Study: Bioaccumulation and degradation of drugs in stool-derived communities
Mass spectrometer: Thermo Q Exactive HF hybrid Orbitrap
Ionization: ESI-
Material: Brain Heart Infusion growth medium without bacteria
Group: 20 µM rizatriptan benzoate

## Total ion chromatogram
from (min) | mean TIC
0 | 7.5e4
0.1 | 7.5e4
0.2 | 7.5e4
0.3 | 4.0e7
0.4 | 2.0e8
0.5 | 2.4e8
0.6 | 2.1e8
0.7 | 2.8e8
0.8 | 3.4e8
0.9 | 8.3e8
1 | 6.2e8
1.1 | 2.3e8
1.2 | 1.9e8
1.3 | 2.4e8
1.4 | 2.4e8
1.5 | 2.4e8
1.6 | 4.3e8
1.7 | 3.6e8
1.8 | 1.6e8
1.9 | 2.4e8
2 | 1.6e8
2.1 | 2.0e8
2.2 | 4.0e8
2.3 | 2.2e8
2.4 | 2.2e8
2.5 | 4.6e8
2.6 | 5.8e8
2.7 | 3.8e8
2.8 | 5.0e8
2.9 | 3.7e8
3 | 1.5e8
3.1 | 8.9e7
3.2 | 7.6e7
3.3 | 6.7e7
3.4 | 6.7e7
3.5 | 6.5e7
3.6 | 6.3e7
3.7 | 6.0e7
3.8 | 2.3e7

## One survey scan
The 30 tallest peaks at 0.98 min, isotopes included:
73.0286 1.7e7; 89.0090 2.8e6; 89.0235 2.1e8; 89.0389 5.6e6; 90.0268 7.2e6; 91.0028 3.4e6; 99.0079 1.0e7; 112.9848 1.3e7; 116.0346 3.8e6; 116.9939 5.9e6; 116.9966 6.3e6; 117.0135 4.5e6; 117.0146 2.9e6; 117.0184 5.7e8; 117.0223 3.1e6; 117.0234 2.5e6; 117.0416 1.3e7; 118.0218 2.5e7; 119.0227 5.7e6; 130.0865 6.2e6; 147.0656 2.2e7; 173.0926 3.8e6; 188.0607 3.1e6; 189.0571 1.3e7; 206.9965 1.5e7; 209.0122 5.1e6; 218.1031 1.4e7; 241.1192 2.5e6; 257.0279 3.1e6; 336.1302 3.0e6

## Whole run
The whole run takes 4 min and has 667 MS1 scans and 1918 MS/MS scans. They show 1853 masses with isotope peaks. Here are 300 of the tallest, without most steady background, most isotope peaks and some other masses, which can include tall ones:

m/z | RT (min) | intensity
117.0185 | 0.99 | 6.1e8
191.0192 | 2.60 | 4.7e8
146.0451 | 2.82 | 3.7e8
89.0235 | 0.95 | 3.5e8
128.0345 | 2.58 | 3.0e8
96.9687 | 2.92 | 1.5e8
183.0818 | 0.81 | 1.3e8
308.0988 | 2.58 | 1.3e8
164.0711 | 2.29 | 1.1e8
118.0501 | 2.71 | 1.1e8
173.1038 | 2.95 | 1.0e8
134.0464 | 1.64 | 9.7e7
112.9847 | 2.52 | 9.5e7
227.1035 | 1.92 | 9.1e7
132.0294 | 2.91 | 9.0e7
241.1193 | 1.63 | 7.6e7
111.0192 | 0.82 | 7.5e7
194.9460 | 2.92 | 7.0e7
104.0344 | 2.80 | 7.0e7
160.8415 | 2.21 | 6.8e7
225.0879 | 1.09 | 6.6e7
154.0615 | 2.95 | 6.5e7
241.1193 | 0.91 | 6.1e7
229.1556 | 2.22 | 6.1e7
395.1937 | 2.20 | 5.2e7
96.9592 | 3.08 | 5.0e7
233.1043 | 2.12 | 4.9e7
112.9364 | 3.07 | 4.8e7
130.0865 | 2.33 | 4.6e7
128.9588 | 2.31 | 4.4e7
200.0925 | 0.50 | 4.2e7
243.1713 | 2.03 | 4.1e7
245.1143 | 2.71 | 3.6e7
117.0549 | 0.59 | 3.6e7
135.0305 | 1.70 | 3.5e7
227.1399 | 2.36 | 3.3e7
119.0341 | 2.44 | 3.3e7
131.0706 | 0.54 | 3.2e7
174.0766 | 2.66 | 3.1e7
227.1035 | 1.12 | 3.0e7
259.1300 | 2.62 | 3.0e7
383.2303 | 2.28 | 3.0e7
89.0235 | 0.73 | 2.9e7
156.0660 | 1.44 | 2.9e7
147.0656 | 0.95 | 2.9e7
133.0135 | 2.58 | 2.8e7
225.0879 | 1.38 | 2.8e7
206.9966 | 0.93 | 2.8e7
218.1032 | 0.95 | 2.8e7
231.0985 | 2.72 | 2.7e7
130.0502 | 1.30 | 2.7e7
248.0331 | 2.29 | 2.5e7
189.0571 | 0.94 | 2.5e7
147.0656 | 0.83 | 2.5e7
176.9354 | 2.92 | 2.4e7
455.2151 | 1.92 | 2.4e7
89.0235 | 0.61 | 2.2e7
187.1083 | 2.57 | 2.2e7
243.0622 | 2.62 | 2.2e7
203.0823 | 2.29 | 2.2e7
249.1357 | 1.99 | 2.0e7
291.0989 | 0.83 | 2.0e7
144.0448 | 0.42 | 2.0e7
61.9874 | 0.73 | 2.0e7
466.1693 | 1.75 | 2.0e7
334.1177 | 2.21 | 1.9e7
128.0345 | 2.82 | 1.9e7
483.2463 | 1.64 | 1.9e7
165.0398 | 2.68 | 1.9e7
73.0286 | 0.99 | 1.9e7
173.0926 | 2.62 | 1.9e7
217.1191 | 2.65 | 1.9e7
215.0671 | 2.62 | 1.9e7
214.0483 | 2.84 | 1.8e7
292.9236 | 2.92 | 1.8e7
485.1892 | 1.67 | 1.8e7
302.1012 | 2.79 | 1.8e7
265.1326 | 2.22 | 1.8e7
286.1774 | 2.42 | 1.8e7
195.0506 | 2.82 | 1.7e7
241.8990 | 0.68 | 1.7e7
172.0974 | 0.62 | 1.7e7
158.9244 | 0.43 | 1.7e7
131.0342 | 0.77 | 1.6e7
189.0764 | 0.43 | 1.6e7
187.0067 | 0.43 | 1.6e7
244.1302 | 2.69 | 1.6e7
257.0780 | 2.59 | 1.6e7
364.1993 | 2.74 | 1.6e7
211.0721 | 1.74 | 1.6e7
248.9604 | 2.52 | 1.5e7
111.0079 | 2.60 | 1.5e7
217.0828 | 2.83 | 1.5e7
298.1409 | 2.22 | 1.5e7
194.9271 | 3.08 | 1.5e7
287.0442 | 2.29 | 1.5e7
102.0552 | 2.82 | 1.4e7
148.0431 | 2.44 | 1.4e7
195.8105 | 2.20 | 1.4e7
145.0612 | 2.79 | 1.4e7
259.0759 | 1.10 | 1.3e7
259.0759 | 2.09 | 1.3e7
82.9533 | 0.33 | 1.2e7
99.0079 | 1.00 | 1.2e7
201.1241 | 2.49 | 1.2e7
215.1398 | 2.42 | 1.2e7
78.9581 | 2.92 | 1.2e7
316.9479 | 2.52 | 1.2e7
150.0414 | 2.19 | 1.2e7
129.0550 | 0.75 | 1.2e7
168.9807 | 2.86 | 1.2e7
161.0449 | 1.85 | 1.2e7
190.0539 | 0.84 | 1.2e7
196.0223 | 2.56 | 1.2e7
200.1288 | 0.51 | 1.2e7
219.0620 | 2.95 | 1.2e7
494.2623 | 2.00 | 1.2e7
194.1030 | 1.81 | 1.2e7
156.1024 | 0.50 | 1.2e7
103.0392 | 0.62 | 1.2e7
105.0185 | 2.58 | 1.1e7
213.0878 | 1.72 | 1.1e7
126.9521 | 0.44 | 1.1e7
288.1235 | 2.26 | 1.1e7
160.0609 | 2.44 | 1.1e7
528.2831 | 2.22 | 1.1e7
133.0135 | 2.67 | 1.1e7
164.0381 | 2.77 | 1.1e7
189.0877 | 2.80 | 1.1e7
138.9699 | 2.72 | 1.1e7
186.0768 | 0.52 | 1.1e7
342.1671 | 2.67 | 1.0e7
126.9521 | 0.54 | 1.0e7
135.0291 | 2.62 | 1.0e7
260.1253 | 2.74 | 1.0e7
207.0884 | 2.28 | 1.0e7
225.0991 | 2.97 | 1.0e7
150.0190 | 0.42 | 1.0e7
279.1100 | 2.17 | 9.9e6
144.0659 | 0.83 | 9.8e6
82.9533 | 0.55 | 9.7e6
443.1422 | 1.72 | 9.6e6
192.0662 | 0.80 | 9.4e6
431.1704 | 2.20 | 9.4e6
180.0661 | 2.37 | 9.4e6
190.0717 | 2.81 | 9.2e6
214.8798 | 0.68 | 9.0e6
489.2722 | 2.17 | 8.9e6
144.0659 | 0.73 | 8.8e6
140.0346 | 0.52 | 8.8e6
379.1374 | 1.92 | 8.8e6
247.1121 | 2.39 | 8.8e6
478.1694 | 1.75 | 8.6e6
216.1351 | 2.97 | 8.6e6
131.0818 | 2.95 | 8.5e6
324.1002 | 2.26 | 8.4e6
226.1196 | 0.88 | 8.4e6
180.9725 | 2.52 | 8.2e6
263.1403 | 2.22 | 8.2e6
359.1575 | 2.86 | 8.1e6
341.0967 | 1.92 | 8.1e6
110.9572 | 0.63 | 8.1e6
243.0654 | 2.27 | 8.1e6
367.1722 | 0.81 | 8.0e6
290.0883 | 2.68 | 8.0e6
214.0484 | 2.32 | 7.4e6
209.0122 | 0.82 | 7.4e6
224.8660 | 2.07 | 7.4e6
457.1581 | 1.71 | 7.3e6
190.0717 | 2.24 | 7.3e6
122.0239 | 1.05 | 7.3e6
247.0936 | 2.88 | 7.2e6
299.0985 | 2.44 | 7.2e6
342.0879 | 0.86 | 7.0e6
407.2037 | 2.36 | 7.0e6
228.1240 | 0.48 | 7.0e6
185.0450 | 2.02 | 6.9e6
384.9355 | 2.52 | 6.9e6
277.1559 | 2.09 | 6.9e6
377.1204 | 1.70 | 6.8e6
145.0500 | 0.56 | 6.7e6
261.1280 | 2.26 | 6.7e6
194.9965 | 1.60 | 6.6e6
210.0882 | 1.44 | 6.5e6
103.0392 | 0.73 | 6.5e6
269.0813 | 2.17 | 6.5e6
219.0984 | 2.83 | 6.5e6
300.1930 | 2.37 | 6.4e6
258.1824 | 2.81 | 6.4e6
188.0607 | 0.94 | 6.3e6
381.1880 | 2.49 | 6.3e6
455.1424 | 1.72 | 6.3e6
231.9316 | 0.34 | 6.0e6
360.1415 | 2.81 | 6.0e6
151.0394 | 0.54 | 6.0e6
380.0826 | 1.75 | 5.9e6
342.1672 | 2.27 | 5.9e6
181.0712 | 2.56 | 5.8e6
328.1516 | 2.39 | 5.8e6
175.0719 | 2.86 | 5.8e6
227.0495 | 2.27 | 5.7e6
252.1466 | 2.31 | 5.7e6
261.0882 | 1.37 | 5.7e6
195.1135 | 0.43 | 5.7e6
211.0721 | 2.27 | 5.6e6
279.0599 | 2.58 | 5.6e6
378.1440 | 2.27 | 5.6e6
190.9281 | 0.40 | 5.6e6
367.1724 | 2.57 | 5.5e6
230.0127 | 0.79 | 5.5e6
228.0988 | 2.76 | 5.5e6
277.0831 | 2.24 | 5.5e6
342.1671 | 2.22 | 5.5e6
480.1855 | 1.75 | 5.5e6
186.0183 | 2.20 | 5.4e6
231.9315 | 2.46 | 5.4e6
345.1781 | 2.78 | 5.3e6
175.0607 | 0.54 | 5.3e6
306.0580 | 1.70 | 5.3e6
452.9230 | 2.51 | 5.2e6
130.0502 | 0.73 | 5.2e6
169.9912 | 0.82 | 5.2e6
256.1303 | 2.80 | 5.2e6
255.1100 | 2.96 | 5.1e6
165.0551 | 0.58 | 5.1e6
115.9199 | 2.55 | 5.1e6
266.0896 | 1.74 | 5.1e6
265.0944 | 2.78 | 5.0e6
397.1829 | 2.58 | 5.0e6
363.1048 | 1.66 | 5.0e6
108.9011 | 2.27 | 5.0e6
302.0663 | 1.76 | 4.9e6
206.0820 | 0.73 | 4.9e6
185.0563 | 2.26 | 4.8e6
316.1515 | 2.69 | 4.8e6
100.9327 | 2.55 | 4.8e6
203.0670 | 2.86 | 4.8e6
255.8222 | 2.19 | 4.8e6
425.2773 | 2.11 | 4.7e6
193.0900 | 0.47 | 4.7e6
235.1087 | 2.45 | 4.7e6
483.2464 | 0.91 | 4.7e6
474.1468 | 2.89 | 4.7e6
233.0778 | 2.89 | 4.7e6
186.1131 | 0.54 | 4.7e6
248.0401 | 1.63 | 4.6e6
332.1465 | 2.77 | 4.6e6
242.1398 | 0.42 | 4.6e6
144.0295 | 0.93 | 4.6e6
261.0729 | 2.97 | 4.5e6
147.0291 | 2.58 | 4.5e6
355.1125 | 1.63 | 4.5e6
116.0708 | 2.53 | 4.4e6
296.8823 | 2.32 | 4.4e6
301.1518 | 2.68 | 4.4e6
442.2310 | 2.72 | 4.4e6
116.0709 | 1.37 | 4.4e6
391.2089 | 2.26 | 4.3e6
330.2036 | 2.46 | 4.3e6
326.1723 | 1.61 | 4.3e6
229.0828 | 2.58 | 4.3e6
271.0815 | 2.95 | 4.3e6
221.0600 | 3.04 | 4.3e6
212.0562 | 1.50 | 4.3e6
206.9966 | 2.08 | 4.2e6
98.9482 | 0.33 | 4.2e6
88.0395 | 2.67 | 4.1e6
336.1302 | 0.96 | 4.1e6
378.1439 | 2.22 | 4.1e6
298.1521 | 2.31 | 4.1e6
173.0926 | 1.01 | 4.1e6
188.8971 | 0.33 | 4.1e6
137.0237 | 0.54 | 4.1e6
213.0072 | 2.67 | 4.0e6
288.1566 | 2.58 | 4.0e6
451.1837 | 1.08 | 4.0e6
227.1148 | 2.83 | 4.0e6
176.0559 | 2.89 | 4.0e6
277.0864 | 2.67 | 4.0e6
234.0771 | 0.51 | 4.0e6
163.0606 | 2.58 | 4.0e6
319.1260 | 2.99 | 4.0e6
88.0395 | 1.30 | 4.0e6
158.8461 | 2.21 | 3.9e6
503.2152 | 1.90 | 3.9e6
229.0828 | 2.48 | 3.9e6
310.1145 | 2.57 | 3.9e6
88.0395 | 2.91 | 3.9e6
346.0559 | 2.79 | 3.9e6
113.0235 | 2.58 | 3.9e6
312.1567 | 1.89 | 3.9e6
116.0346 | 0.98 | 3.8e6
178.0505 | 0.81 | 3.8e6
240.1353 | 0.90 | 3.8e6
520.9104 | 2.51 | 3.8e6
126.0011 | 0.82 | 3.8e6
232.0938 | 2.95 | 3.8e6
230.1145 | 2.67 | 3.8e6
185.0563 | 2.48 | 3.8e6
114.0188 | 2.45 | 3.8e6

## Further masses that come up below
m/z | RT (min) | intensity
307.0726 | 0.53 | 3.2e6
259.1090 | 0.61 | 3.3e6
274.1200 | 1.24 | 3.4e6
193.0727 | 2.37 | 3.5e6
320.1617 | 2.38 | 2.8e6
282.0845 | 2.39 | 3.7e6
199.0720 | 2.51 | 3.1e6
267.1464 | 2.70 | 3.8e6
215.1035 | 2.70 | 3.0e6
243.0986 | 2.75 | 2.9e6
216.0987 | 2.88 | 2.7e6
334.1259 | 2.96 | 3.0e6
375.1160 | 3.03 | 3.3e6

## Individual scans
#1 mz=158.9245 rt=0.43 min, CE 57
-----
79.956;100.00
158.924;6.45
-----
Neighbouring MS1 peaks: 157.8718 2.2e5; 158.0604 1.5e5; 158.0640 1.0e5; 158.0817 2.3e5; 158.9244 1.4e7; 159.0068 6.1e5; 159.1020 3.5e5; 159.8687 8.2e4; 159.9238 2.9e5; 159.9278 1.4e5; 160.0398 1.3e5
Likely (sulfodisulfanyl)methane, CSSS(=O)(=O)O (CH4O3S3, [M-H]-). A better scan would help confirm this. Confidence 0.74.
Chance of each structure for CH4O3S3 [M-H]-:
  (sulfodisulfanyl)methane, CSSS(=O)(=O)O (0.74)
  none of these (0.26)

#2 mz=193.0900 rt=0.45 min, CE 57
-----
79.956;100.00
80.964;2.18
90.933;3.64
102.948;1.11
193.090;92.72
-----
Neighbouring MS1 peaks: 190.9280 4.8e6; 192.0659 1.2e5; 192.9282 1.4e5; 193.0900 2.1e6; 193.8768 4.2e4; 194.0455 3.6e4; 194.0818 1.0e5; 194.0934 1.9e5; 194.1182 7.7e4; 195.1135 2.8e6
[M-H]- of C8H18O3S; best candidate, uncertain: octane-1-sulfonic acid, CCCCCCCCS(=O)(=O)O. Confidence 0.66. Class: Organic sulfonic acids and derivatives.
Chance of each structure for C8H18O3S [M-H]-:
  octane-1-sulfonic acid, CCCCCCCCS(=O)(=O)O (0.66)
  none of these (0.34)

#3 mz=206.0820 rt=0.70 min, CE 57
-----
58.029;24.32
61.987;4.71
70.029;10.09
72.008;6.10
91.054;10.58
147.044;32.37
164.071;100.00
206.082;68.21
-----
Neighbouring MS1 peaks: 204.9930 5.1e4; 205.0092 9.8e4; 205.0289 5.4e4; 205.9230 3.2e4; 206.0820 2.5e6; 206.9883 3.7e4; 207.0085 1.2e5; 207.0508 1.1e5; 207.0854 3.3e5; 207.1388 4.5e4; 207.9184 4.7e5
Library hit: N-acetylphenylalanine; C11H13NO3; [M-H]-; CC(=O)NC(Cc1ccccc1)C(=O)O. Stereochemistry is not determined. Class: Organic acids and derivatives > Carboxylic acids and derivatives.
Peak formulas, by exact mass:
  m/z 206.082 precursor
  m/z 164.071 C9H10NO2- (loss of C2H2O)
  m/z 147.044 C9H7O2- (loss of C2H5NO)
  m/z 91.054 C7H7-
  m/z 72.008 C2H2NO2-
  m/z 70.029 C3H4NO-
  m/z 58.029 C2H4NO-

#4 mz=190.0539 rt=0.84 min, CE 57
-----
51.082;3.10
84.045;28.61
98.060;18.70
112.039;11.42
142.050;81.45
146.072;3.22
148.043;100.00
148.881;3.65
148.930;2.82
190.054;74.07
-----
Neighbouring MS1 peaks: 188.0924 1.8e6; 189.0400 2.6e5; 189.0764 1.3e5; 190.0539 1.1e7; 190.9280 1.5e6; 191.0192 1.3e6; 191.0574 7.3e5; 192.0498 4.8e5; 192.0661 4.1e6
Putatively N-acetyl-dl-methionine (C7H13NO3S, [M-H]-): C(CC(N=C(C)O)C(=O)O)SC. (Organic acids and derivatives > Carboxylic acids and derivatives).
Peak formulas, by exact mass:
  m/z 190.054 precursor
  m/z 148.043 C5H10NO2S- (loss of C2H2O)
  m/z 142.050 C6H8NO3- (loss of CH4S)
  m/z 112.039 C5H6NO2- (loss of C2H6OS)
  m/z 98.060 C5H8NO- (loss of C2H4O2S)
  m/z 84.045 C4H6NO-

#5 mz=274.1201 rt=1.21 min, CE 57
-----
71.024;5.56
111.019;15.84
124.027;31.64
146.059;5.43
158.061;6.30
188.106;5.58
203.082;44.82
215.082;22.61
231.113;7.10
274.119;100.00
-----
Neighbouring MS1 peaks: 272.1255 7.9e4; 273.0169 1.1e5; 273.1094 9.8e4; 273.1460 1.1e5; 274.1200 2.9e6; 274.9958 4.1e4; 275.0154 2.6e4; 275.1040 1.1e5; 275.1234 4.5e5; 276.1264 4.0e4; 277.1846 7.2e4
[M-H]- of C14H17N3O3; probably Cyclo(S-Phe-S-Gln), NC(=O)CCC1NC(=O)C(Cc2ccccc2)NC1=O or a near isomer. Confidence 0.71. Class: Carboxylic acids and derivatives.
Peak formulas, by exact mass:
  m/z 274.119 precursor
  m/z 231.113 C13H15N2O2- (loss of HNCO)
  m/z 215.082 C12H11N2O2- (loss of C2H5NO)
  m/z 203.082 C11H11N2O2- (loss of C3H5NO)
  m/z 188.106 C12H14NO- (loss of C2H2N2O2)
  m/z 158.061 C10H8NO-
  m/z 146.059 C9H8NO-
  m/z 111.019 C4H3N2O2-
  m/z 71.024 C2H3N2O-

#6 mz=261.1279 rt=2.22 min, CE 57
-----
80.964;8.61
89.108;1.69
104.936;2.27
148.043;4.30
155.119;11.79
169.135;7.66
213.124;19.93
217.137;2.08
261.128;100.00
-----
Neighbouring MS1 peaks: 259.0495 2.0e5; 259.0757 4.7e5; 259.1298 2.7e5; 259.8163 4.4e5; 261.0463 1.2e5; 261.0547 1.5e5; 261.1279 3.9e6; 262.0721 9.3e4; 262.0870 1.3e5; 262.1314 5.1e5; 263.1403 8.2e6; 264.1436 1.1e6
Tentatively Leu-met, CSCCC(NC(=O)C(N)CC(C)C)C(=O)O or a related isomer (C11H22N2O3S, [M-H]-). Confidence 0.54. Class: Carboxylic acids and derivatives.
Chance of each structure for C11H22N2O3S [M-H]-:
  H-Ile-Met-OH, CCC(C)C(N)C(=O)NC(CCSC)C(=O)O (0.18)
  Leu-met, CSCCC(NC(=O)C(N)CC(C)C)C(=O)O (0.18)
  none of these (0.64)
Peak formulas, by exact mass:
  m/z 261.128 precursor
  m/z 217.137 C10H21N2OS- (loss of CO2)
  m/z 213.124 C10H17N2O3- (loss of CH4S)
  m/z 169.135 C9H17N2O- (loss of C2H4O2S)
  m/z 155.119 C8H15N2O-
  m/z 148.043 C5H10NO2S-
  m/z 89.108 C4H13N2-
  m/z 80.964 HO3S-

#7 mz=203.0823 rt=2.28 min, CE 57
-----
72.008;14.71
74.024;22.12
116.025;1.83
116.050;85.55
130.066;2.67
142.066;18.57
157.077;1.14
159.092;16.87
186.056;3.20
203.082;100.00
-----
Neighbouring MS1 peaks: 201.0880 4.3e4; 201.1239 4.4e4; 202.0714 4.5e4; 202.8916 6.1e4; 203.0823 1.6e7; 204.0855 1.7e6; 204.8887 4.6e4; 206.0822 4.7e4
Putatively Tryptophan (C11H12N2O2, [M-H]-): NC(Cc1c[nH]c2ccccc12)C(=O)O. (Indoles and derivatives).
Peak formulas, by exact mass:
  m/z 203.082 precursor
  m/z 186.056 C11H8NO2- (loss of NH3)
  m/z 159.092 C10H11N2- (loss of CO2)
  m/z 157.077 C10H9N2- (loss of CH2O2)
  m/z 142.066 C10H8N- (loss of CH3NO2)
  m/z 130.066 C9H8N- (loss of C2H3NO2)
  m/z 116.050 C8H6N- (loss of C3H5NO2)
  m/z 74.024 C2H4NO2- glycinate
  m/z 72.008 C2H2NO2-

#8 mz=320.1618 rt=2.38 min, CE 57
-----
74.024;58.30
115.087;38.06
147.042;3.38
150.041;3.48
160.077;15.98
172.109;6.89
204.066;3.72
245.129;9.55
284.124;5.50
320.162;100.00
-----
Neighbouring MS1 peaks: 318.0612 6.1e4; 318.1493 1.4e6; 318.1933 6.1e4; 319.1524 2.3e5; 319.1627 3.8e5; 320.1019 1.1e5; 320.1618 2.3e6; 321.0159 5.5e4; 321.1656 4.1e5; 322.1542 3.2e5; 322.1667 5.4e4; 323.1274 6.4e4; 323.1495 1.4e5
[M-H]- of C16H23N3O4; probably Val-Phe-Gly, CC(C)C(N)C(=O)NC(Cc1ccccc1)C(=O)NCC(=O)O or a near isomer. Confidence 0.73. Class: Polypeptides.
Peak formulas, by exact mass:
  m/z 320.162 precursor
  m/z 245.129 C14H17N2O2- (loss of C2H5NO2)
  m/z 204.066 C11H10NO3-
  m/z 160.077 C10H10NO-
  m/z 115.087 C5H11N2O-
  m/z 74.024 C2H4NO2-

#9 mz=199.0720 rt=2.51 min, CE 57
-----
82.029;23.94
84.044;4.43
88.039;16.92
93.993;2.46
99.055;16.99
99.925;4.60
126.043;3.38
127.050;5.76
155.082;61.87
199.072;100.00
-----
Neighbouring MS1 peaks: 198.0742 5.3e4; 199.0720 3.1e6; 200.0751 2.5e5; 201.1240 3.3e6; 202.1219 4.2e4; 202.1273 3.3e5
[M-H]- of C8H12N2O4; probably 2-[[(2S)-5-oxopyrrolidine-2-carbonyl]amino]propanoic acid, CC(NC(=O)C1CCC(=O)N1)C(=O)O or a near isomer. Confidence 0.73. Class: Carboxylic acids and derivatives.
Peak formulas, by exact mass:
  m/z 199.072 precursor
  m/z 155.082 C7H11N2O2- (loss of CO2)
  m/z 127.050 C5H7N2O2- (loss of C3H4O2)
  m/z 99.055 C4H7N2O-
  m/z 88.039 C3H6NO2-
  m/z 84.044 C4H6NO-
  m/z 82.029 C4H4NO-

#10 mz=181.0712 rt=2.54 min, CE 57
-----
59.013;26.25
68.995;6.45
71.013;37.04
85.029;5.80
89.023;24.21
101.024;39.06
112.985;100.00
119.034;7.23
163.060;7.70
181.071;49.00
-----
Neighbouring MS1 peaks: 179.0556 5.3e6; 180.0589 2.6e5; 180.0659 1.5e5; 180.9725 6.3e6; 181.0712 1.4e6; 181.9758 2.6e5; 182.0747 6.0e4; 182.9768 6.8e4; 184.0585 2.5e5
[M-H]- of C6H14O6; probably Mannitol, OCC(O)C(O)C(O)C(O)CO or a near isomer. Confidence 0.88. Class: Organooxygen compounds. The spectrum may be mixed.
Peak formulas, by exact mass:
  m/z 181.071 precursor
  m/z 163.060 C6H11O5- (loss of H2O)
  m/z 119.034 C4H7O4- (loss of C2H6O2)
  m/z 101.024 C4H5O3-
  m/z 89.023 C3H5O3- (loss of C3H8O3)
  m/z 85.029 C4H5O2-
  m/z 71.013 C3H3O2-
  m/z 59.013 C2H3O2-

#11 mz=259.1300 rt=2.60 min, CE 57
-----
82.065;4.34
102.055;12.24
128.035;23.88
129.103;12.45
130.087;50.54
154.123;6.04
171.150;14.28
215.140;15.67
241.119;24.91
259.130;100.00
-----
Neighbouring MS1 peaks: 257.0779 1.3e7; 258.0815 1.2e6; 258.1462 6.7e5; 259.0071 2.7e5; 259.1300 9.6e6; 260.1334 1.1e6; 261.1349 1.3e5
Tentatively Leu-Glu, CC(C)CC(N)C(=O)NC(CCC(=O)O)C(=O)O or a related isomer (C11H20N2O5, [M-H]-). Confidence 0.69. Class: Carboxylic acids and derivatives.
Chance of each structure for C11H20N2O5 [M-H]-:
  Leu-Glu, CC(C)CC(N)C(=O)NC(CCC(=O)O)C(=O)O (0.10)
  Isoleucylglutamate, CCC(C)C(N)C(=O)NC(CCC(=O)O)C(=O)O (0.07)
  none of these (0.83)
Peak formulas, by exact mass:
  m/z 259.130 precursor
  m/z 241.119 C11H17N2O4- (loss of H2O)
  m/z 215.140 C10H19N2O3- (loss of CO2)
  m/z 171.150 C9H19N2O- (loss of C2O4)
  m/z 154.123 C9H16NO-
  m/z 130.087 C6H12NO2-
  m/z 129.103 C6H13N2O-
  m/z 128.035 C5H6NO3-
  m/z 102.055 C4H8NO2-
  m/z 82.065 C5H8N-

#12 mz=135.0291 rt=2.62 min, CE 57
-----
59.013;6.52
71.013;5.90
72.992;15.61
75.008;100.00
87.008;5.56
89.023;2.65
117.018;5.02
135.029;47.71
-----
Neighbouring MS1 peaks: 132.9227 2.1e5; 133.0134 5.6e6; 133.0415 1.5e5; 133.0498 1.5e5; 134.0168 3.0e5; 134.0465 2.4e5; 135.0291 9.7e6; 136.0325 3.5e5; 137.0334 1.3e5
Level 2: Threonic acid | C4H8O5 | [M-H]- | O=C(O)C(O)C(O)CO No standard was run, so an isomer is possible. Class: Organic oxygen compounds / Organooxygen compounds.
Peak formulas, by exact mass:
  m/z 135.029 precursor
  m/z 117.018 C4H5O4- (loss of H2O)
  m/z 89.023 C3H5O3- (loss of CH2O2)
  m/z 87.008 C3H3O3- (loss of CH4O2)
  m/z 75.008 C2H3O3- (loss of C2H4O2)
  m/z 72.992 C2HO3- (loss of C2H6O2)
  m/z 71.013 C3H3O2- (loss of CH2O2 + H2O)
  m/z 59.013 C2H3O2- acetate or sugar cross-ring ion

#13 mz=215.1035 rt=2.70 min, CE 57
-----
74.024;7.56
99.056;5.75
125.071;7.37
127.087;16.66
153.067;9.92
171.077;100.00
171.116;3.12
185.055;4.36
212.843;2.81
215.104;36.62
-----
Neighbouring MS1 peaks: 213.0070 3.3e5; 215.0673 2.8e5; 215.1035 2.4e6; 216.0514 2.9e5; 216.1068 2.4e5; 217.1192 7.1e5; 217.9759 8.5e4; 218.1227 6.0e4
[M-H]- of C9H16N2O4; probably prolylthreonine, CC(O)C(NC(=O)C1CCCN1)C(=O)O or a near isomer. Confidence 0.74. Class: Carboxylic acids and derivatives.
Peak formulas, by exact mass:
  m/z 215.104 precursor
  m/z 185.055 C7H9N2O4- (loss of C2H6)
  m/z 171.077 C7H11N2O3- (loss of C2H4O)
  m/z 153.067 C7H9N2O2- (loss of C2H6O2)
  m/z 127.087 C6H11N2O- (loss of C3H4O3)
  m/z 125.071 C6H9N2O- (loss of C3H6O3)
  m/z 99.056 C4H7N2O-
  m/z 74.024 C2H4NO2-

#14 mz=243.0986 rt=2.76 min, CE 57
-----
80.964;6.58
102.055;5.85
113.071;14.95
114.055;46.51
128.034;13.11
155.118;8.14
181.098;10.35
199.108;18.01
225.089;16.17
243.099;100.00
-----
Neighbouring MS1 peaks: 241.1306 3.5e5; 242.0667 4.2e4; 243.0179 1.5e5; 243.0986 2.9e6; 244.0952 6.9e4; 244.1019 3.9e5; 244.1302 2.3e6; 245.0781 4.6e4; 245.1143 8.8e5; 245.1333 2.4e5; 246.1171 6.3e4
Tentatively Prolylglutamic acid, O=C(O)CCC(NC(=O)C1CCCN1)C(=O)O or a related isomer (C10H16N2O5, [M-H]-). Confidence 0.60. Class: Carboxylic acids and derivatives.
Peak formulas, by exact mass:
  m/z 243.099 precursor
  m/z 225.089 C10H13N2O4- (loss of H2O)
  m/z 199.108 C9H15N2O3- (loss of CO2)
  m/z 181.098 C9H13N2O2- (loss of CH2O3)
  m/z 155.118 C8H15N2O- (loss of C2O4)
  m/z 128.034 C5H6NO3-
  m/z 114.055 C5H8NO2-
  m/z 113.071 C5H9N2O-
  m/z 102.055 C4H8NO2-

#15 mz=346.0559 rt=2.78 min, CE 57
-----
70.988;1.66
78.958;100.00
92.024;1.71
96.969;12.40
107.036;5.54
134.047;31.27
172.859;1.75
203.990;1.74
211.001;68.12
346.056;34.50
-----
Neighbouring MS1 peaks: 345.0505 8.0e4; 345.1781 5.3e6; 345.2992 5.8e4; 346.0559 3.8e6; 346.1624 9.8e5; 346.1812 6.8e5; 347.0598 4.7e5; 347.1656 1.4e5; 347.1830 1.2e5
C10H14N5O7P, seen as [M-H]-. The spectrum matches 3'-AMP, Nc1ncnc2c1ncn2C1OC(CO)C(OP(=O)(O)O)C1O (MSI level 2). Belongs to Nucleosides, nucleotides, and analogues > Ribonucleoside 3'-phosphates.
Peak formulas, by exact mass:
  m/z 346.056 precursor
  m/z 96.969 H2O4P- dihydrogen phosphate
  m/z 78.958 O3P- metaphosphate

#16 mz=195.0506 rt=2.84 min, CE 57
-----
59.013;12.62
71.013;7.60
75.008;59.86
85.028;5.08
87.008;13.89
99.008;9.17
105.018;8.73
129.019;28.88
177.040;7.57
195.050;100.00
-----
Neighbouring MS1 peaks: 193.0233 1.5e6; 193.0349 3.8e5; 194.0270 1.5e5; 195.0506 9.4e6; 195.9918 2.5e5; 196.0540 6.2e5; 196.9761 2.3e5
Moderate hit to Gluconic acid, OC(CO)C(O)C(O)C(O)C(=O)O; C6H12O7 as [M-H]-. The formula is firmer than the structure. A positional isomer or stereoisomer could give the same spectrum. (Organic oxygen compounds > Organooxygen compounds).
Peak formulas, by exact mass:
  m/z 195.050 precursor
  m/z 177.040 C6H9O6- (loss of H2O)
  m/z 129.019 C5H5O4-
  m/z 99.008 C4H3O3-
  m/z 87.008 C3H3O3-
  m/z 85.028 C4H5O2-
  m/z 75.008 C2H3O3-
  m/z 71.013 C3H3O2-
  m/z 59.013 C2H3O2-

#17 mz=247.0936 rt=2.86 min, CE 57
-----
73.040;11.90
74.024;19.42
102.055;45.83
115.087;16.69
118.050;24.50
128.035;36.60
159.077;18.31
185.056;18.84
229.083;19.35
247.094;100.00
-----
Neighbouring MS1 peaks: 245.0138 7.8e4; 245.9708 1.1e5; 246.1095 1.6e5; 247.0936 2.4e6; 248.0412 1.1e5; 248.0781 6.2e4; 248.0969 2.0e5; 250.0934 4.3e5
Tentatively Thr-Glu, CC(O)C(N)C(=O)NC(CCC(=O)O)C(=O)O or a related isomer (C9H16N2O6, [M-H]-). Confidence 0.66. Class: Carboxylic acids and derivatives.
Peak formulas, by exact mass:
  m/z 247.094 precursor
  m/z 229.083 C9H13N2O5- (loss of H2O)
  m/z 185.056 C7H9N2O4- (loss of C2H6O2)
  m/z 159.077 C6H11N2O3- (loss of C3H4O3)
  m/z 128.035 C5H6NO3-
  m/z 118.050 C4H8NO3-
  m/z 115.087 C5H11N2O-
  m/z 102.055 C4H8NO2-
  m/z 74.024 C2H4NO2-
  m/z 73.040 C2H5N2O-

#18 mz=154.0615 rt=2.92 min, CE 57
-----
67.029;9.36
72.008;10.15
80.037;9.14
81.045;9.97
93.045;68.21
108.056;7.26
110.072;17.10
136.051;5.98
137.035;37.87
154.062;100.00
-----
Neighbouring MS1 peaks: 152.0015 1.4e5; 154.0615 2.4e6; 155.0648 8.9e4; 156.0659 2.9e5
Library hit: histidine; C6H9N3O2; [M-H]-; NC(Cc1cnc[nH]1)C(=O)O. Regioisomers cannot be ruled out by MS2. Class: Organic acids and derivatives / Carboxylic acids and derivatives.
Peak formulas, by exact mass:
  m/z 154.062 precursor
  m/z 137.035 C6H5N2O2- (loss of NH3)
  m/z 136.051 C6H6N3O- (loss of H2O)
  m/z 110.072 C5H8N3- (loss of CO2)
  m/z 108.056 C5H6N3- (loss of CH2O2)
  m/z 93.045 C5H5N2- (loss of CH3NO2)
  m/z 81.045 C4H5N2- (loss of C2H3NO2)
  m/z 72.008 C2H2NO2- (loss of C4H6N2)
  m/z 67.029 C3H3N2- (loss of C3H5NO2)

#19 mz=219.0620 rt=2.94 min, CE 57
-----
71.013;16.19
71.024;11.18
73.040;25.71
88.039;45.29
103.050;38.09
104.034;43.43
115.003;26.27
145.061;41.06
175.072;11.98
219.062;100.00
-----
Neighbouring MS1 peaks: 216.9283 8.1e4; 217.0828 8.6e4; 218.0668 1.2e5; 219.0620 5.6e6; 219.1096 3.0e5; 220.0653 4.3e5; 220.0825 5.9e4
Tentatively H-ser-asp-oh, NC(CO)C(=O)NC(CC(=O)O)C(=O)O or a related isomer (C7H12N2O6, [M-H]-). Confidence 0.63. Class: Carboxylic acids and derivatives.
Peak formulas, by exact mass:
  m/z 219.062 precursor
  m/z 175.072 C6H11N2O4- (loss of CO2)
  m/z 145.061 C5H9N2O3- (loss of C2H2O3)
  m/z 115.003 C4H3O4-
  m/z 104.034 C3H6NO3-
  m/z 103.050 C3H7N2O2-
  m/z 88.039 C3H6NO2-
  m/z 73.040 C2H5N2O-
  m/z 71.024 C2H3N2O-
  m/z 71.013 C3H3O2-

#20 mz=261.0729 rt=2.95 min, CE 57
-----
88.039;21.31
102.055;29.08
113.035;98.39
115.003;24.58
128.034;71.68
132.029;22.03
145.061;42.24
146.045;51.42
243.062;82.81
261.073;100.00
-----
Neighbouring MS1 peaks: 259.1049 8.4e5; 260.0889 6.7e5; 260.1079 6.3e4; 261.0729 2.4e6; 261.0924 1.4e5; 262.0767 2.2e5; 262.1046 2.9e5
[M-H]- of C9H14N2O7. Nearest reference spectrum Asp-Glu, NC(CC(=O)O)C(=O)NC(CCC(=O)O)C(=O)O; the fit is partial, so an isomer is as likely. Class: Organic acids and derivatives / Carboxylic acids and derivatives.
Peak formulas, by exact mass:
  m/z 261.073 precursor
  m/z 243.062 C9H11N2O6- (loss of H2O)
  m/z 146.045 C5H8NO4-
  m/z 128.034 C5H6NO3-
  m/z 113.035 C4H5N2O2-
  m/z 102.055 C4H8NO2-

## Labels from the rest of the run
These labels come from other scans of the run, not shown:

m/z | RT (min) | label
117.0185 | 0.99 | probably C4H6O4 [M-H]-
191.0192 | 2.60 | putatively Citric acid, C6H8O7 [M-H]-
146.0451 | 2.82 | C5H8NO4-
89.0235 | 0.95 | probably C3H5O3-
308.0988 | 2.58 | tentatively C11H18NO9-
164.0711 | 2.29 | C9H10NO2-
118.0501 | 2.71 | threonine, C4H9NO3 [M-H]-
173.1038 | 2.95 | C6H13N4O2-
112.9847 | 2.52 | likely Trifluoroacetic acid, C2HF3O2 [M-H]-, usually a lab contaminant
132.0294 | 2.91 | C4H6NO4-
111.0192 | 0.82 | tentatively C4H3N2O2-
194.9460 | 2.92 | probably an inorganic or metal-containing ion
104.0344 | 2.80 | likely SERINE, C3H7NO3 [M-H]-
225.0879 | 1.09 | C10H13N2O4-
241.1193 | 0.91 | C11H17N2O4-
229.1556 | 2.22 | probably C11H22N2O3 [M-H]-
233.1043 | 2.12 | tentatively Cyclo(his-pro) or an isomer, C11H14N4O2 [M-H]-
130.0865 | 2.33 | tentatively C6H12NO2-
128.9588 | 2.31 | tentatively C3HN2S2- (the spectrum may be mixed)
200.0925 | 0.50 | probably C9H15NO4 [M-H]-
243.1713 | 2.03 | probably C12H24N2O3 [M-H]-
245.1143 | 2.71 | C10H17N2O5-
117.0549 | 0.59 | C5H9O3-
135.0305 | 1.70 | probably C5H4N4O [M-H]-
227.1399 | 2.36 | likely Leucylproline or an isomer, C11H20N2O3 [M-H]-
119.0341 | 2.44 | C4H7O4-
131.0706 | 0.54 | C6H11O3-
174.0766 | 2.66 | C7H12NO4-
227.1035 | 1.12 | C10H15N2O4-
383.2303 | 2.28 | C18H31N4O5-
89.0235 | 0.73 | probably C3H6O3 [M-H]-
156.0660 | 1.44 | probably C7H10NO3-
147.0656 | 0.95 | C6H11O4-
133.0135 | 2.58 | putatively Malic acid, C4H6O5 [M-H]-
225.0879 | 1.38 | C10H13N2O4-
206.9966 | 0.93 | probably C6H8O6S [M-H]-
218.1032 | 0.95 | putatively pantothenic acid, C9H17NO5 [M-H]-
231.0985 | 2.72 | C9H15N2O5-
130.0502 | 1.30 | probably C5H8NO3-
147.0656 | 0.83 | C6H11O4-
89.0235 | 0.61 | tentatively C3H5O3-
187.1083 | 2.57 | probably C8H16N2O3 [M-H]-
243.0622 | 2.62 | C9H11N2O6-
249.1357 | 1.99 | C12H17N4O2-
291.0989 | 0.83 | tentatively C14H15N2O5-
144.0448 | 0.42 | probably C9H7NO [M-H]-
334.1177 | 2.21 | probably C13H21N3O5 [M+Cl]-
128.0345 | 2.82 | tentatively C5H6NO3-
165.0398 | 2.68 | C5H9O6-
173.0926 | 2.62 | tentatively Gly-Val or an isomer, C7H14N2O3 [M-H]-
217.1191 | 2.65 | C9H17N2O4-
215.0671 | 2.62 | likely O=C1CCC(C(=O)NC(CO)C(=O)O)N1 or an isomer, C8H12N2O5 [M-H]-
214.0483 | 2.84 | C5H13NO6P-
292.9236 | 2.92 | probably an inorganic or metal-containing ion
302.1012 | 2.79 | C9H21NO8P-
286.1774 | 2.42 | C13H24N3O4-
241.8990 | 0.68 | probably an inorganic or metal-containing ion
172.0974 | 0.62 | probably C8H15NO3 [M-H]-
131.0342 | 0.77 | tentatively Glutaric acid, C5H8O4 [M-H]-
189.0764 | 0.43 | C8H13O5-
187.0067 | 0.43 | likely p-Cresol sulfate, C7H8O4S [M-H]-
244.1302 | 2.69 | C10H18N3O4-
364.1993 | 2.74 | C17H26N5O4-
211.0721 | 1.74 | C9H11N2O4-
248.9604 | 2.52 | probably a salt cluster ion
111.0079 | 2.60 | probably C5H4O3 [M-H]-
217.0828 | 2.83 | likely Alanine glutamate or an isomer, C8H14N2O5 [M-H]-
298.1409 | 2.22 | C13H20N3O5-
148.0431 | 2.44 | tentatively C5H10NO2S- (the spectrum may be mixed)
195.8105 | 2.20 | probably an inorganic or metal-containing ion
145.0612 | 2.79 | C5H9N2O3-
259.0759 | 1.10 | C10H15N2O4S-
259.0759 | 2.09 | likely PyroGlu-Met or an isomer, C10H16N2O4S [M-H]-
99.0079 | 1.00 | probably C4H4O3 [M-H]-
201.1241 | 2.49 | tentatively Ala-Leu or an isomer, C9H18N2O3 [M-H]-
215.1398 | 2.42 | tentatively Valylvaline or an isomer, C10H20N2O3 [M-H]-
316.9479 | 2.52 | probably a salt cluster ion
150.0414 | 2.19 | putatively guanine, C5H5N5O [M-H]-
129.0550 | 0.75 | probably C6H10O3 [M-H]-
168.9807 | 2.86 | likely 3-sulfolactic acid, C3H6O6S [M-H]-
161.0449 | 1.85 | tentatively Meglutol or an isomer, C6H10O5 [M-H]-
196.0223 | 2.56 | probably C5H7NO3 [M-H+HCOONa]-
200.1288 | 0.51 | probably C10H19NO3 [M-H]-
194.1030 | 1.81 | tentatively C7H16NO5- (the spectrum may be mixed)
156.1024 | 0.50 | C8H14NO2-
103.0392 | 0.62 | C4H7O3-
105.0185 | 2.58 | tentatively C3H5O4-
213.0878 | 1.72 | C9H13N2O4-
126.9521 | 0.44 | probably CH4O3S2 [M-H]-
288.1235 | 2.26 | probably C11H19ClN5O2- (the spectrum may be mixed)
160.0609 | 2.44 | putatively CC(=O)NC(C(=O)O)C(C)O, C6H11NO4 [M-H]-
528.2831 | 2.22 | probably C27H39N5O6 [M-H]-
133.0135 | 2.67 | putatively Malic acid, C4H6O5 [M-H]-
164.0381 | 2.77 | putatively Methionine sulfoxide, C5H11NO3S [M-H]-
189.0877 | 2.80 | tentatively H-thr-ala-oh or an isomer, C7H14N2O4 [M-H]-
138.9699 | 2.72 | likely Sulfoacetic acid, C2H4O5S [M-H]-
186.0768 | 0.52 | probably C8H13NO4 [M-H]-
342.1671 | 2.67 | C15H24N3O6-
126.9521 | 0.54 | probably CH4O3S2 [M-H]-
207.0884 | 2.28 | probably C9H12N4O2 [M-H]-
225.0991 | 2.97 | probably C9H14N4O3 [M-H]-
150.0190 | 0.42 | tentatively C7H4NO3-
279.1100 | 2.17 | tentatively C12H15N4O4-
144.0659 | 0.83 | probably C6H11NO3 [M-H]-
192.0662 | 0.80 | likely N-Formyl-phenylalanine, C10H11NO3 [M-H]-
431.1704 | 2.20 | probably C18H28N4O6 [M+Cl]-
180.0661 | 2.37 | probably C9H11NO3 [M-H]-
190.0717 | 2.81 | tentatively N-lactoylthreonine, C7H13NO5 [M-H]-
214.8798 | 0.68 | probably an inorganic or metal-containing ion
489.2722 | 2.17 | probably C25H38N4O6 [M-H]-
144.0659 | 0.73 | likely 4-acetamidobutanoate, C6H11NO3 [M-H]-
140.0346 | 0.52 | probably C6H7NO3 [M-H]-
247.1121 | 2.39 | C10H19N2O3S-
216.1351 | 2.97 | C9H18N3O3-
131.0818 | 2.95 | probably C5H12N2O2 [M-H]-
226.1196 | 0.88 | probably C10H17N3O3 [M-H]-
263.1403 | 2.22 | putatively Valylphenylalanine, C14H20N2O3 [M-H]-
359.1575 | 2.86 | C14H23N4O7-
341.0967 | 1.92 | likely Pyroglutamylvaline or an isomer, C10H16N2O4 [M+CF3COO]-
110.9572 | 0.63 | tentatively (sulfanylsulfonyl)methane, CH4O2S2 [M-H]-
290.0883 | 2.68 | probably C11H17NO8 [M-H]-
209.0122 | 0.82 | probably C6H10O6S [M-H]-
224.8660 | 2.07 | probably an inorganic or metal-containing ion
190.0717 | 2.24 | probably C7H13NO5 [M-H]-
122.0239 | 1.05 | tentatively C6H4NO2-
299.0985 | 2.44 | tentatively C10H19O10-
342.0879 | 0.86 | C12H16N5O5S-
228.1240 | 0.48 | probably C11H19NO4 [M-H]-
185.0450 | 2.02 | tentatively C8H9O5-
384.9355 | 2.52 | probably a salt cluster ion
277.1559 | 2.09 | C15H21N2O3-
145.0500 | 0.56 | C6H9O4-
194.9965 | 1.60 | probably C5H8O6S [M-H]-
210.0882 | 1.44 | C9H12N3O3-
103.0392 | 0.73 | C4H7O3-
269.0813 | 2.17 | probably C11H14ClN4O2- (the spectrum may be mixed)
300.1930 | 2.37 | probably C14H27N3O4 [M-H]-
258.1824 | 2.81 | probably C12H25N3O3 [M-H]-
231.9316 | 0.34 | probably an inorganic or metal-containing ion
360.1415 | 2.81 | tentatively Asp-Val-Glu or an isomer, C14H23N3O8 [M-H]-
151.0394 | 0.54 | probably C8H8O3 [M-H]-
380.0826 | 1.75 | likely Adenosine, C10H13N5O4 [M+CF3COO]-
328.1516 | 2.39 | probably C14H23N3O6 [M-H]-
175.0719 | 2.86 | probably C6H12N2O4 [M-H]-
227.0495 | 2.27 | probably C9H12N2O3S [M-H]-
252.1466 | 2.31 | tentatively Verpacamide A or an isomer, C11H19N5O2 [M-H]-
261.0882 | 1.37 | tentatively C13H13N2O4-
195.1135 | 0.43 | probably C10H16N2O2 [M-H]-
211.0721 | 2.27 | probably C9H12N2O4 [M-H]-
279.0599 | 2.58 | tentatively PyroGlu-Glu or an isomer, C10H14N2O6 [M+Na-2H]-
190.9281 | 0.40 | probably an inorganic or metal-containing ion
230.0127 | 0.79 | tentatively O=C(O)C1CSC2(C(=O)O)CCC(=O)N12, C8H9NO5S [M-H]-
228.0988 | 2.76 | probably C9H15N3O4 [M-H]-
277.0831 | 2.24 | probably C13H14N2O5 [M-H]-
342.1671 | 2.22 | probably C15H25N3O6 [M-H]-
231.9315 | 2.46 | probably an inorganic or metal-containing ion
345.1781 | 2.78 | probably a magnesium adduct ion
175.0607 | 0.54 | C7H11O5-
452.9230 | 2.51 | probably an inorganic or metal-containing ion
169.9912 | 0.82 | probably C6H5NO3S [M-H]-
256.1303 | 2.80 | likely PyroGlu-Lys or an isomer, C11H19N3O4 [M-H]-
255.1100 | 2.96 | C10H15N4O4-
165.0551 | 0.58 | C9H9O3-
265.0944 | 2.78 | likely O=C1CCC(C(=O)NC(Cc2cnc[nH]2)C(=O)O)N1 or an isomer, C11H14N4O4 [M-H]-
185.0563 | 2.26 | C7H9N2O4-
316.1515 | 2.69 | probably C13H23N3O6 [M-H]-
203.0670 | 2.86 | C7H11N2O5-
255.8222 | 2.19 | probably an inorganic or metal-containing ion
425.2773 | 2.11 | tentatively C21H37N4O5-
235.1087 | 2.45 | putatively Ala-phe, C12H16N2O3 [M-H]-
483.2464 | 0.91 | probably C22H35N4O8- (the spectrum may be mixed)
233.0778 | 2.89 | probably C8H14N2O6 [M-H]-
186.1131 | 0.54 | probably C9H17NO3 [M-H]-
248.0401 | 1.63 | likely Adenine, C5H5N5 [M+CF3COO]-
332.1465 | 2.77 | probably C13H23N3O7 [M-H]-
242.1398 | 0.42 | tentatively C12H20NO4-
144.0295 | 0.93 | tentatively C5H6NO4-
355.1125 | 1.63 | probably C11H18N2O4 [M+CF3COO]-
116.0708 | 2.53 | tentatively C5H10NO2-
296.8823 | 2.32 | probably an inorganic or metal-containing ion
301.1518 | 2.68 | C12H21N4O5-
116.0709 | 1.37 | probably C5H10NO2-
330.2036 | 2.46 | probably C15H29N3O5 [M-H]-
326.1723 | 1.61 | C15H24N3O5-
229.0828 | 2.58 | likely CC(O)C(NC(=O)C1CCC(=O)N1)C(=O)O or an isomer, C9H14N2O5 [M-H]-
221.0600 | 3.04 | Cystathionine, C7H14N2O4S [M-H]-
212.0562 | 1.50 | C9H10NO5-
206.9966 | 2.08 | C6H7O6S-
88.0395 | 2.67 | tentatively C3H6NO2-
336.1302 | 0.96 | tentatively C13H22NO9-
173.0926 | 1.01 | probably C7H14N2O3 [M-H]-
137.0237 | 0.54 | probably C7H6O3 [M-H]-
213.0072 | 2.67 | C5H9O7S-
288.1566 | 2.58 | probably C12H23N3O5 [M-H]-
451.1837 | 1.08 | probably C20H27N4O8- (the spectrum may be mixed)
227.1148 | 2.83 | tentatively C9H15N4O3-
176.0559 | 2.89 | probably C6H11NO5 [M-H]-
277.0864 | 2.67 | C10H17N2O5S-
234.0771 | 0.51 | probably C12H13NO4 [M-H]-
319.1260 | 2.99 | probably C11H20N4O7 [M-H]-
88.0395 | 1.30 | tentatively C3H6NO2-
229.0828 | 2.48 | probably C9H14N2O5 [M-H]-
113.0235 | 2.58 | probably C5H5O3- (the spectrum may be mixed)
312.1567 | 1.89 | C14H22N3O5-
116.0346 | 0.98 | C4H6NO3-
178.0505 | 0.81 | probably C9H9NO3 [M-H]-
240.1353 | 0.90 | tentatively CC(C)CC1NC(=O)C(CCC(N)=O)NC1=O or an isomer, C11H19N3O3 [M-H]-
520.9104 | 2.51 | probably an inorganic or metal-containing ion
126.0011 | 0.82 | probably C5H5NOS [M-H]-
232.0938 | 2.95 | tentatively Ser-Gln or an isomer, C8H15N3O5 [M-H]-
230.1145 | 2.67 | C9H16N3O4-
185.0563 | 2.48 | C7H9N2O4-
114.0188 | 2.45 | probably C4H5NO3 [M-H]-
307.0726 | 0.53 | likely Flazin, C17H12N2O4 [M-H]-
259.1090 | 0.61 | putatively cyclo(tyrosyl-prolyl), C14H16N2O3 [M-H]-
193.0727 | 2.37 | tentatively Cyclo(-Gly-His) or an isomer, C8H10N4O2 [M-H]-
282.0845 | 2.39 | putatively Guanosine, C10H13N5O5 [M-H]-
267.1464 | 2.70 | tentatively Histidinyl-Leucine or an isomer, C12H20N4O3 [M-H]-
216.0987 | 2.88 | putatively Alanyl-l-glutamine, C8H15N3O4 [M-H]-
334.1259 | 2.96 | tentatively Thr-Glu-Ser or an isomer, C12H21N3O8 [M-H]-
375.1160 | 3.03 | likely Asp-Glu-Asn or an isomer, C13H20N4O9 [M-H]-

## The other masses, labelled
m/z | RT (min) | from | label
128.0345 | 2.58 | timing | probably [M-H]- of the molecule that gives 196.0223 (C5H7NO3)
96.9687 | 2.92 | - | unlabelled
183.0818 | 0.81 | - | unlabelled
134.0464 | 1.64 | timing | probably [M-H]- of the molecule that gives 248.0401 (likely Adenine)
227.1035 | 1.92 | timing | probably [M-H]- of the molecule that gives 341.0967 (likely Pyroglutamylvaline or an isomer)
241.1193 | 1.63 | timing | probably [M-H]- of the molecule that gives 355.1125 (C11H18N2O4)
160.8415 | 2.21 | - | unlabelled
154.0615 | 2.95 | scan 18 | putatively histidine, C6H9N3O2 [M-H]-
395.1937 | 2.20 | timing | probably [M-H]- of the molecule that gives 431.1704 (C18H28N4O6)
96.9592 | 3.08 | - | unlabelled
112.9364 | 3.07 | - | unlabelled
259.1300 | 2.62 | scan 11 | tentatively Leu-Glu or an isomer, C11H20N2O5 [M-H]-
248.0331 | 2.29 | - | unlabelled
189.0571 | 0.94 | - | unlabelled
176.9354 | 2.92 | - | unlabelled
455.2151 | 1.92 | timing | probably [2M-H]- of the molecule that gives 341.0967 (likely Pyroglutamylvaline or an isomer)
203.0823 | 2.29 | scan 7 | putatively Tryptophan, C11H12N2O2 [M-H]-
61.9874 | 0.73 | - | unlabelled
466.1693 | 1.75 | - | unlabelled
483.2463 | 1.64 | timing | probably [2M-H]- of the molecule that gives 355.1125 (C11H18N2O4)
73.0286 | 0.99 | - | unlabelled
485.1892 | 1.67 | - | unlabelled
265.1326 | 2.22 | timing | probably [M+Cl]- of the molecule that gives 229.1556 (C11H22N2O3)
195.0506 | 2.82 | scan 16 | tentatively Gluconic acid or an isomer, C6H12O7 [M-H]-
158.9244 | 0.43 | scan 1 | likely (sulfodisulfanyl)methane, CH4O3S3 [M-H]-
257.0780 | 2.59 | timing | probably [M-H]- of the molecule that gives 279.0599 (tentatively PyroGlu-Glu or an isomer)
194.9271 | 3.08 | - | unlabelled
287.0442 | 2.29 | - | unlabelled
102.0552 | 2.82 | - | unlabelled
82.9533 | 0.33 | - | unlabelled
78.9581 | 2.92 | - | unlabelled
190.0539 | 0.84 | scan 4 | putatively N-acetyl-dl-methionine, C7H13NO3S [M-H]-
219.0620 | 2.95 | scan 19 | tentatively H-ser-asp-oh or an isomer, C7H12N2O6 [M-H]-
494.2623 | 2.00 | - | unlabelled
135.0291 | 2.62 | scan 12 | putatively Threonic acid, C4H8O5 [M-H]-
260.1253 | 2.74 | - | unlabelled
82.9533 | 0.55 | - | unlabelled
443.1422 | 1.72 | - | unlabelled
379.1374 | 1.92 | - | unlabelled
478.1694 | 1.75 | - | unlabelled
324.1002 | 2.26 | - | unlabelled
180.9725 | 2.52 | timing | probably [M-H+HCOONa]- of the molecule that gives 112.9847 (likely Trifluoroacetic acid), usually a lab contaminant
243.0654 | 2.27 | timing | probably [M+Cl]- of the molecule that gives 207.0884 (C9H12N4O2)
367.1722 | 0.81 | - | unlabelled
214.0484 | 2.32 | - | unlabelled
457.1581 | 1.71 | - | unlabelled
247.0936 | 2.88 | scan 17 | tentatively Thr-Glu or an isomer, C9H16N2O6 [M-H]-
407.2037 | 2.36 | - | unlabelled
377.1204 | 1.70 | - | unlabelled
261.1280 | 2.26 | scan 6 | tentatively Leu-met or an isomer, C11H22N2O3S [M-H]-
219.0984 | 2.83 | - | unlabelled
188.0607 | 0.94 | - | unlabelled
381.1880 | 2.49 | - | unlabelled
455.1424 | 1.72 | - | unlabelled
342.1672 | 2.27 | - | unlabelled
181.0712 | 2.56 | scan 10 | likely Mannitol or an isomer, C6H14O6 [M-H]- (the spectrum may be mixed)
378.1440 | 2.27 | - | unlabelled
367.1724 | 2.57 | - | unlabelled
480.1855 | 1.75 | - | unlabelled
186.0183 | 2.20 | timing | probably [M+Cl]- of the molecule that gives 150.0414 (putatively guanine)
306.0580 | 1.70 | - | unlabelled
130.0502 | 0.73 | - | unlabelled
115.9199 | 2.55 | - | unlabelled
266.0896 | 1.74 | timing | probably [M-H]- of the molecule that gives 380.0826 (likely Adenosine)
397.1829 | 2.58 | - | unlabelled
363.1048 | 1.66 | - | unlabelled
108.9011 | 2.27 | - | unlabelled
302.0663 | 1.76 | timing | probably [M+Cl]- of the molecule that gives 380.0826 (likely Adenosine)
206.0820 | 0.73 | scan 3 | putatively N-acetylphenylalanine, C11H13NO3 [M-H]-
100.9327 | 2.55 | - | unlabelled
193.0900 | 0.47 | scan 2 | tentatively octane-1-sulfonic acid, C8H18O3S [M-H]-, usually a lab contaminant
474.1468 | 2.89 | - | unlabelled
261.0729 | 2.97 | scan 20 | tentatively Asp-Glu or an isomer, C9H14N2O7 [M-H]-
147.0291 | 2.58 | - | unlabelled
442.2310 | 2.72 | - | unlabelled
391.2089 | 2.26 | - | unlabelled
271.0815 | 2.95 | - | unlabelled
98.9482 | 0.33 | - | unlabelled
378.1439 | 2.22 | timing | probably [M+Cl]- of the molecule that gives 342.1671 (C15H25N3O6)
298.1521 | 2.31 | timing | probably [M+HCOO]- of the molecule that gives 252.1466 (tentatively Verpacamide A or an isomer)
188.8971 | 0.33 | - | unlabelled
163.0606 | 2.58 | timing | probably [M-H-H2O]- of the molecule that gives 181.0712 (likely Mannitol or an isomer)
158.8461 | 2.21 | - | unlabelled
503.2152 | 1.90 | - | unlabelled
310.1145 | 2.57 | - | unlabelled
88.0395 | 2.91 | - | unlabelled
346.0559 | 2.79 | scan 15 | putatively 3'-AMP, C10H14N5O7P [M-H]-
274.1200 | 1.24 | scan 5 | likely Cyclo(S-Phe-S-Gln) or an isomer, C14H17N3O3 [M-H]-
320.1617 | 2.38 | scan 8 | likely Val-Phe-Gly or an isomer, C16H23N3O4 [M-H]-
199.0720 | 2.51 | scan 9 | likely 2-[[(2S)-5-oxopyrrolidine-2-carbonyl]amino]propanoic acid or an isomer, C8H12N2O4 [M-H]-
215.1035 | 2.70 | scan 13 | likely prolylthreonine or an isomer, C9H16N2O4 [M-H]-
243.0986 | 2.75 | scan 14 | tentatively Prolylglutamic acid or an isomer, C10H16N2O5 [M-H]-

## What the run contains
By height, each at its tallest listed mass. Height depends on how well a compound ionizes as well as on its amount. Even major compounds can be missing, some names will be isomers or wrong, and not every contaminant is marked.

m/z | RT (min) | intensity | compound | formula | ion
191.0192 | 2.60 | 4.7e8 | putatively Citric acid | C6H8O7 | [M-H]-
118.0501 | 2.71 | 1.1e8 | threonine | C4H9NO3 | [M-H]-
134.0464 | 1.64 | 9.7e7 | likely Adenine | C5H5N5 | probably [M-H]-
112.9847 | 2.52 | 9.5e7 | likely Trifluoroacetic acid, usually a lab contaminant | C2HF3O2 | [M-H]-
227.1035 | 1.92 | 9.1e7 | likely Pyroglutamylvaline or an isomer | C10H16N2O4 | probably [M-H]-
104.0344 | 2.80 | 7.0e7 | likely SERINE | C3H7NO3 | [M-H]-
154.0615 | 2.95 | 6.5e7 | putatively histidine | C6H9N3O2 | [M-H]-
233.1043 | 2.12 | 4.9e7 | tentatively Cyclo(his-pro) or an isomer | C11H14N4O2 | [M-H]-
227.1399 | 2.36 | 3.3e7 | likely Leucylproline or an isomer | C11H20N2O3 | [M-H]-
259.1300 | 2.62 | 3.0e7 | tentatively Leu-Glu or an isomer | C11H20N2O5 | [M-H]-
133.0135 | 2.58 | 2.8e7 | putatively Malic acid | C4H6O5 | [M-H]-
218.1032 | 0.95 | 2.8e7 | putatively pantothenic acid | C9H17NO5 | [M-H]-
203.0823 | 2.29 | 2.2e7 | putatively Tryptophan | C11H12N2O2 | [M-H]-
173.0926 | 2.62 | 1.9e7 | tentatively Gly-Val or an isomer | C7H14N2O3 | [M-H]-
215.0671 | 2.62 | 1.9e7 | likely O=C1CCC(C(=O)NC(CO)C(=O)O)N1 or an isomer | C8H12N2O5 | [M-H]-
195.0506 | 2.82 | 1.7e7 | tentatively Gluconic acid or an isomer | C6H12O7 | [M-H]-
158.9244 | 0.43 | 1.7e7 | likely (sulfodisulfanyl)methane | CH4O3S3 | [M-H]-
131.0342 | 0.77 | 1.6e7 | tentatively Glutaric acid | C5H8O4 | [M-H]-
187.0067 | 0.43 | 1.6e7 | likely p-Cresol sulfate | C7H8O4S | [M-H]-
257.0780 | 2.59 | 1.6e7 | tentatively PyroGlu-Glu or an isomer | C10H14N2O6 | probably [M-H]-
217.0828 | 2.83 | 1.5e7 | likely Alanine glutamate or an isomer | C8H14N2O5 | [M-H]-
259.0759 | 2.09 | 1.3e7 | likely PyroGlu-Met or an isomer | C10H16N2O4S | [M-H]-
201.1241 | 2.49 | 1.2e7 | tentatively Ala-Leu or an isomer | C9H18N2O3 | [M-H]-
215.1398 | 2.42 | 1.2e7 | tentatively Valylvaline or an isomer | C10H20N2O3 | [M-H]-
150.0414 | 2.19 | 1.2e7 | putatively guanine | C5H5N5O | [M-H]-
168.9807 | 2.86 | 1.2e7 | likely 3-sulfolactic acid | C3H6O6S | [M-H]-
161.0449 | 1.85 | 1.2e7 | tentatively Meglutol or an isomer | C6H10O5 | [M-H]-
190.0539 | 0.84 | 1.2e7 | putatively N-acetyl-dl-methionine | C7H13NO3S | [M-H]-
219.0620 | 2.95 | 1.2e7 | tentatively H-ser-asp-oh or an isomer | C7H12N2O6 | [M-H]-
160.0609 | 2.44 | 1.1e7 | putatively CC(=O)NC(C(=O)O)C(C)O | C6H11NO4 | [M-H]-
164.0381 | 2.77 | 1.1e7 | putatively Methionine sulfoxide | C5H11NO3S | [M-H]-
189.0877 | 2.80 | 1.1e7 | tentatively H-thr-ala-oh or an isomer | C7H14N2O4 | [M-H]-
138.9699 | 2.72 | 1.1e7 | likely Sulfoacetic acid | C2H4O5S | [M-H]-
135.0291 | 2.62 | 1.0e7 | putatively Threonic acid | C4H8O5 | [M-H]-
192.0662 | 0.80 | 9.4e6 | likely N-Formyl-phenylalanine | C10H11NO3 | [M-H]-
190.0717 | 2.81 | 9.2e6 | tentatively N-lactoylthreonine | C7H13NO5 | [M-H]-
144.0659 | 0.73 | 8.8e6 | likely 4-acetamidobutanoate | C6H11NO3 | [M-H]-
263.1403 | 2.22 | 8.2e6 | putatively Valylphenylalanine | C14H20N2O3 | [M-H]-
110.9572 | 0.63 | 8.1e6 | tentatively (sulfanylsulfonyl)methane | CH4O2S2 | [M-H]-
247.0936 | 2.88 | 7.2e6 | tentatively Thr-Glu or an isomer | C9H16N2O6 | [M-H]-
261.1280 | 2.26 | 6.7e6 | tentatively Leu-met or an isomer | C11H22N2O3S | [M-H]-
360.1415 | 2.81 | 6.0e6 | tentatively Asp-Val-Glu or an isomer | C14H23N3O8 | [M-H]-
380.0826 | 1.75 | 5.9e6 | likely Adenosine | C10H13N5O4 | [M+CF3COO]-
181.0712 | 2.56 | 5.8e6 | likely Mannitol or an isomer (the spectrum may be mixed) | C6H14O6 | [M-H]-
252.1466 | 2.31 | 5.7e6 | tentatively Verpacamide A or an isomer | C11H19N5O2 | [M-H]-
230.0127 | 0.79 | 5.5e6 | tentatively O=C(O)C1CSC2(C(=O)O)CCC(=O)N12 | C8H9NO5S | [M-H]-
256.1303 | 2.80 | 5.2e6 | likely PyroGlu-Lys or an isomer | C11H19N3O4 | [M-H]-
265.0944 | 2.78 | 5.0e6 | likely O=C1CCC(C(=O)NC(Cc2cnc[nH]2)C(=O)O)N1 or an isomer | C11H14N4O4 | [M-H]-
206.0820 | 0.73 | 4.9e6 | putatively N-acetylphenylalanine | C11H13NO3 | [M-H]-
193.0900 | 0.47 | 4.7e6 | tentatively octane-1-sulfonic acid, usually a lab contaminant | C8H18O3S | [M-H]-
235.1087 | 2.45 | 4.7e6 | putatively Ala-phe | C12H16N2O3 | [M-H]-
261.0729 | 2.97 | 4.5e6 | tentatively Asp-Glu or an isomer | C9H14N2O7 | [M-H]-
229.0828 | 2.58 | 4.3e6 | likely CC(O)C(NC(=O)C1CCC(=O)N1)C(=O)O or an isomer | C9H14N2O5 | [M-H]-
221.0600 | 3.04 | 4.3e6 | Cystathionine | C7H14N2O4S | [M-H]-
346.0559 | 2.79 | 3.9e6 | putatively 3'-AMP | C10H14N5O7P | [M-H]-
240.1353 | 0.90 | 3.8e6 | tentatively CC(C)CC1NC(=O)C(CCC(N)=O)NC1=O or an isomer | C11H19N3O3 | [M-H]-
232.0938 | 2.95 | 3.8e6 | tentatively Ser-Gln or an isomer | C8H15N3O5 | [M-H]-
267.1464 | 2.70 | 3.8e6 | tentatively Histidinyl-Leucine or an isomer | C12H20N4O3 | [M-H]-
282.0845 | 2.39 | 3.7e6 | putatively Guanosine | C10H13N5O5 | [M-H]-
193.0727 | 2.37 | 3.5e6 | tentatively Cyclo(-Gly-His) or an isomer | C8H10N4O2 | [M-H]-
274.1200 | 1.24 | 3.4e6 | likely Cyclo(S-Phe-S-Gln) or an isomer | C14H17N3O3 | [M-H]-
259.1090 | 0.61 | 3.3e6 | putatively cyclo(tyrosyl-prolyl) | C14H16N2O3 | [M-H]-
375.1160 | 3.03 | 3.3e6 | likely Asp-Glu-Asn or an isomer | C13H20N4O9 | [M-H]-
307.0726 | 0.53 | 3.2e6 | likely Flazin | C17H12N2O4 | [M-H]-
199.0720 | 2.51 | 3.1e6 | likely 2-[[(2S)-5-oxopyrrolidine-2-carbonyl]amino]propanoic acid or an isomer | C8H12N2O4 | [M-H]-
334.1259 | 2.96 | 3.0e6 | tentatively Thr-Glu-Ser or an isomer | C12H21N3O8 | [M-H]-
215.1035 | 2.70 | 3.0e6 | likely prolylthreonine or an isomer | C9H16N2O4 | [M-H]-
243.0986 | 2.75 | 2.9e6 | tentatively Prolylglutamic acid or an isomer | C10H16N2O5 | [M-H]-
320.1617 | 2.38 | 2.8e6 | likely Val-Phe-Gly or an isomer | C16H23N3O4 | [M-H]-
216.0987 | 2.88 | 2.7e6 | putatively Alanyl-l-glutamine | C8H15N3O4 | [M-H]-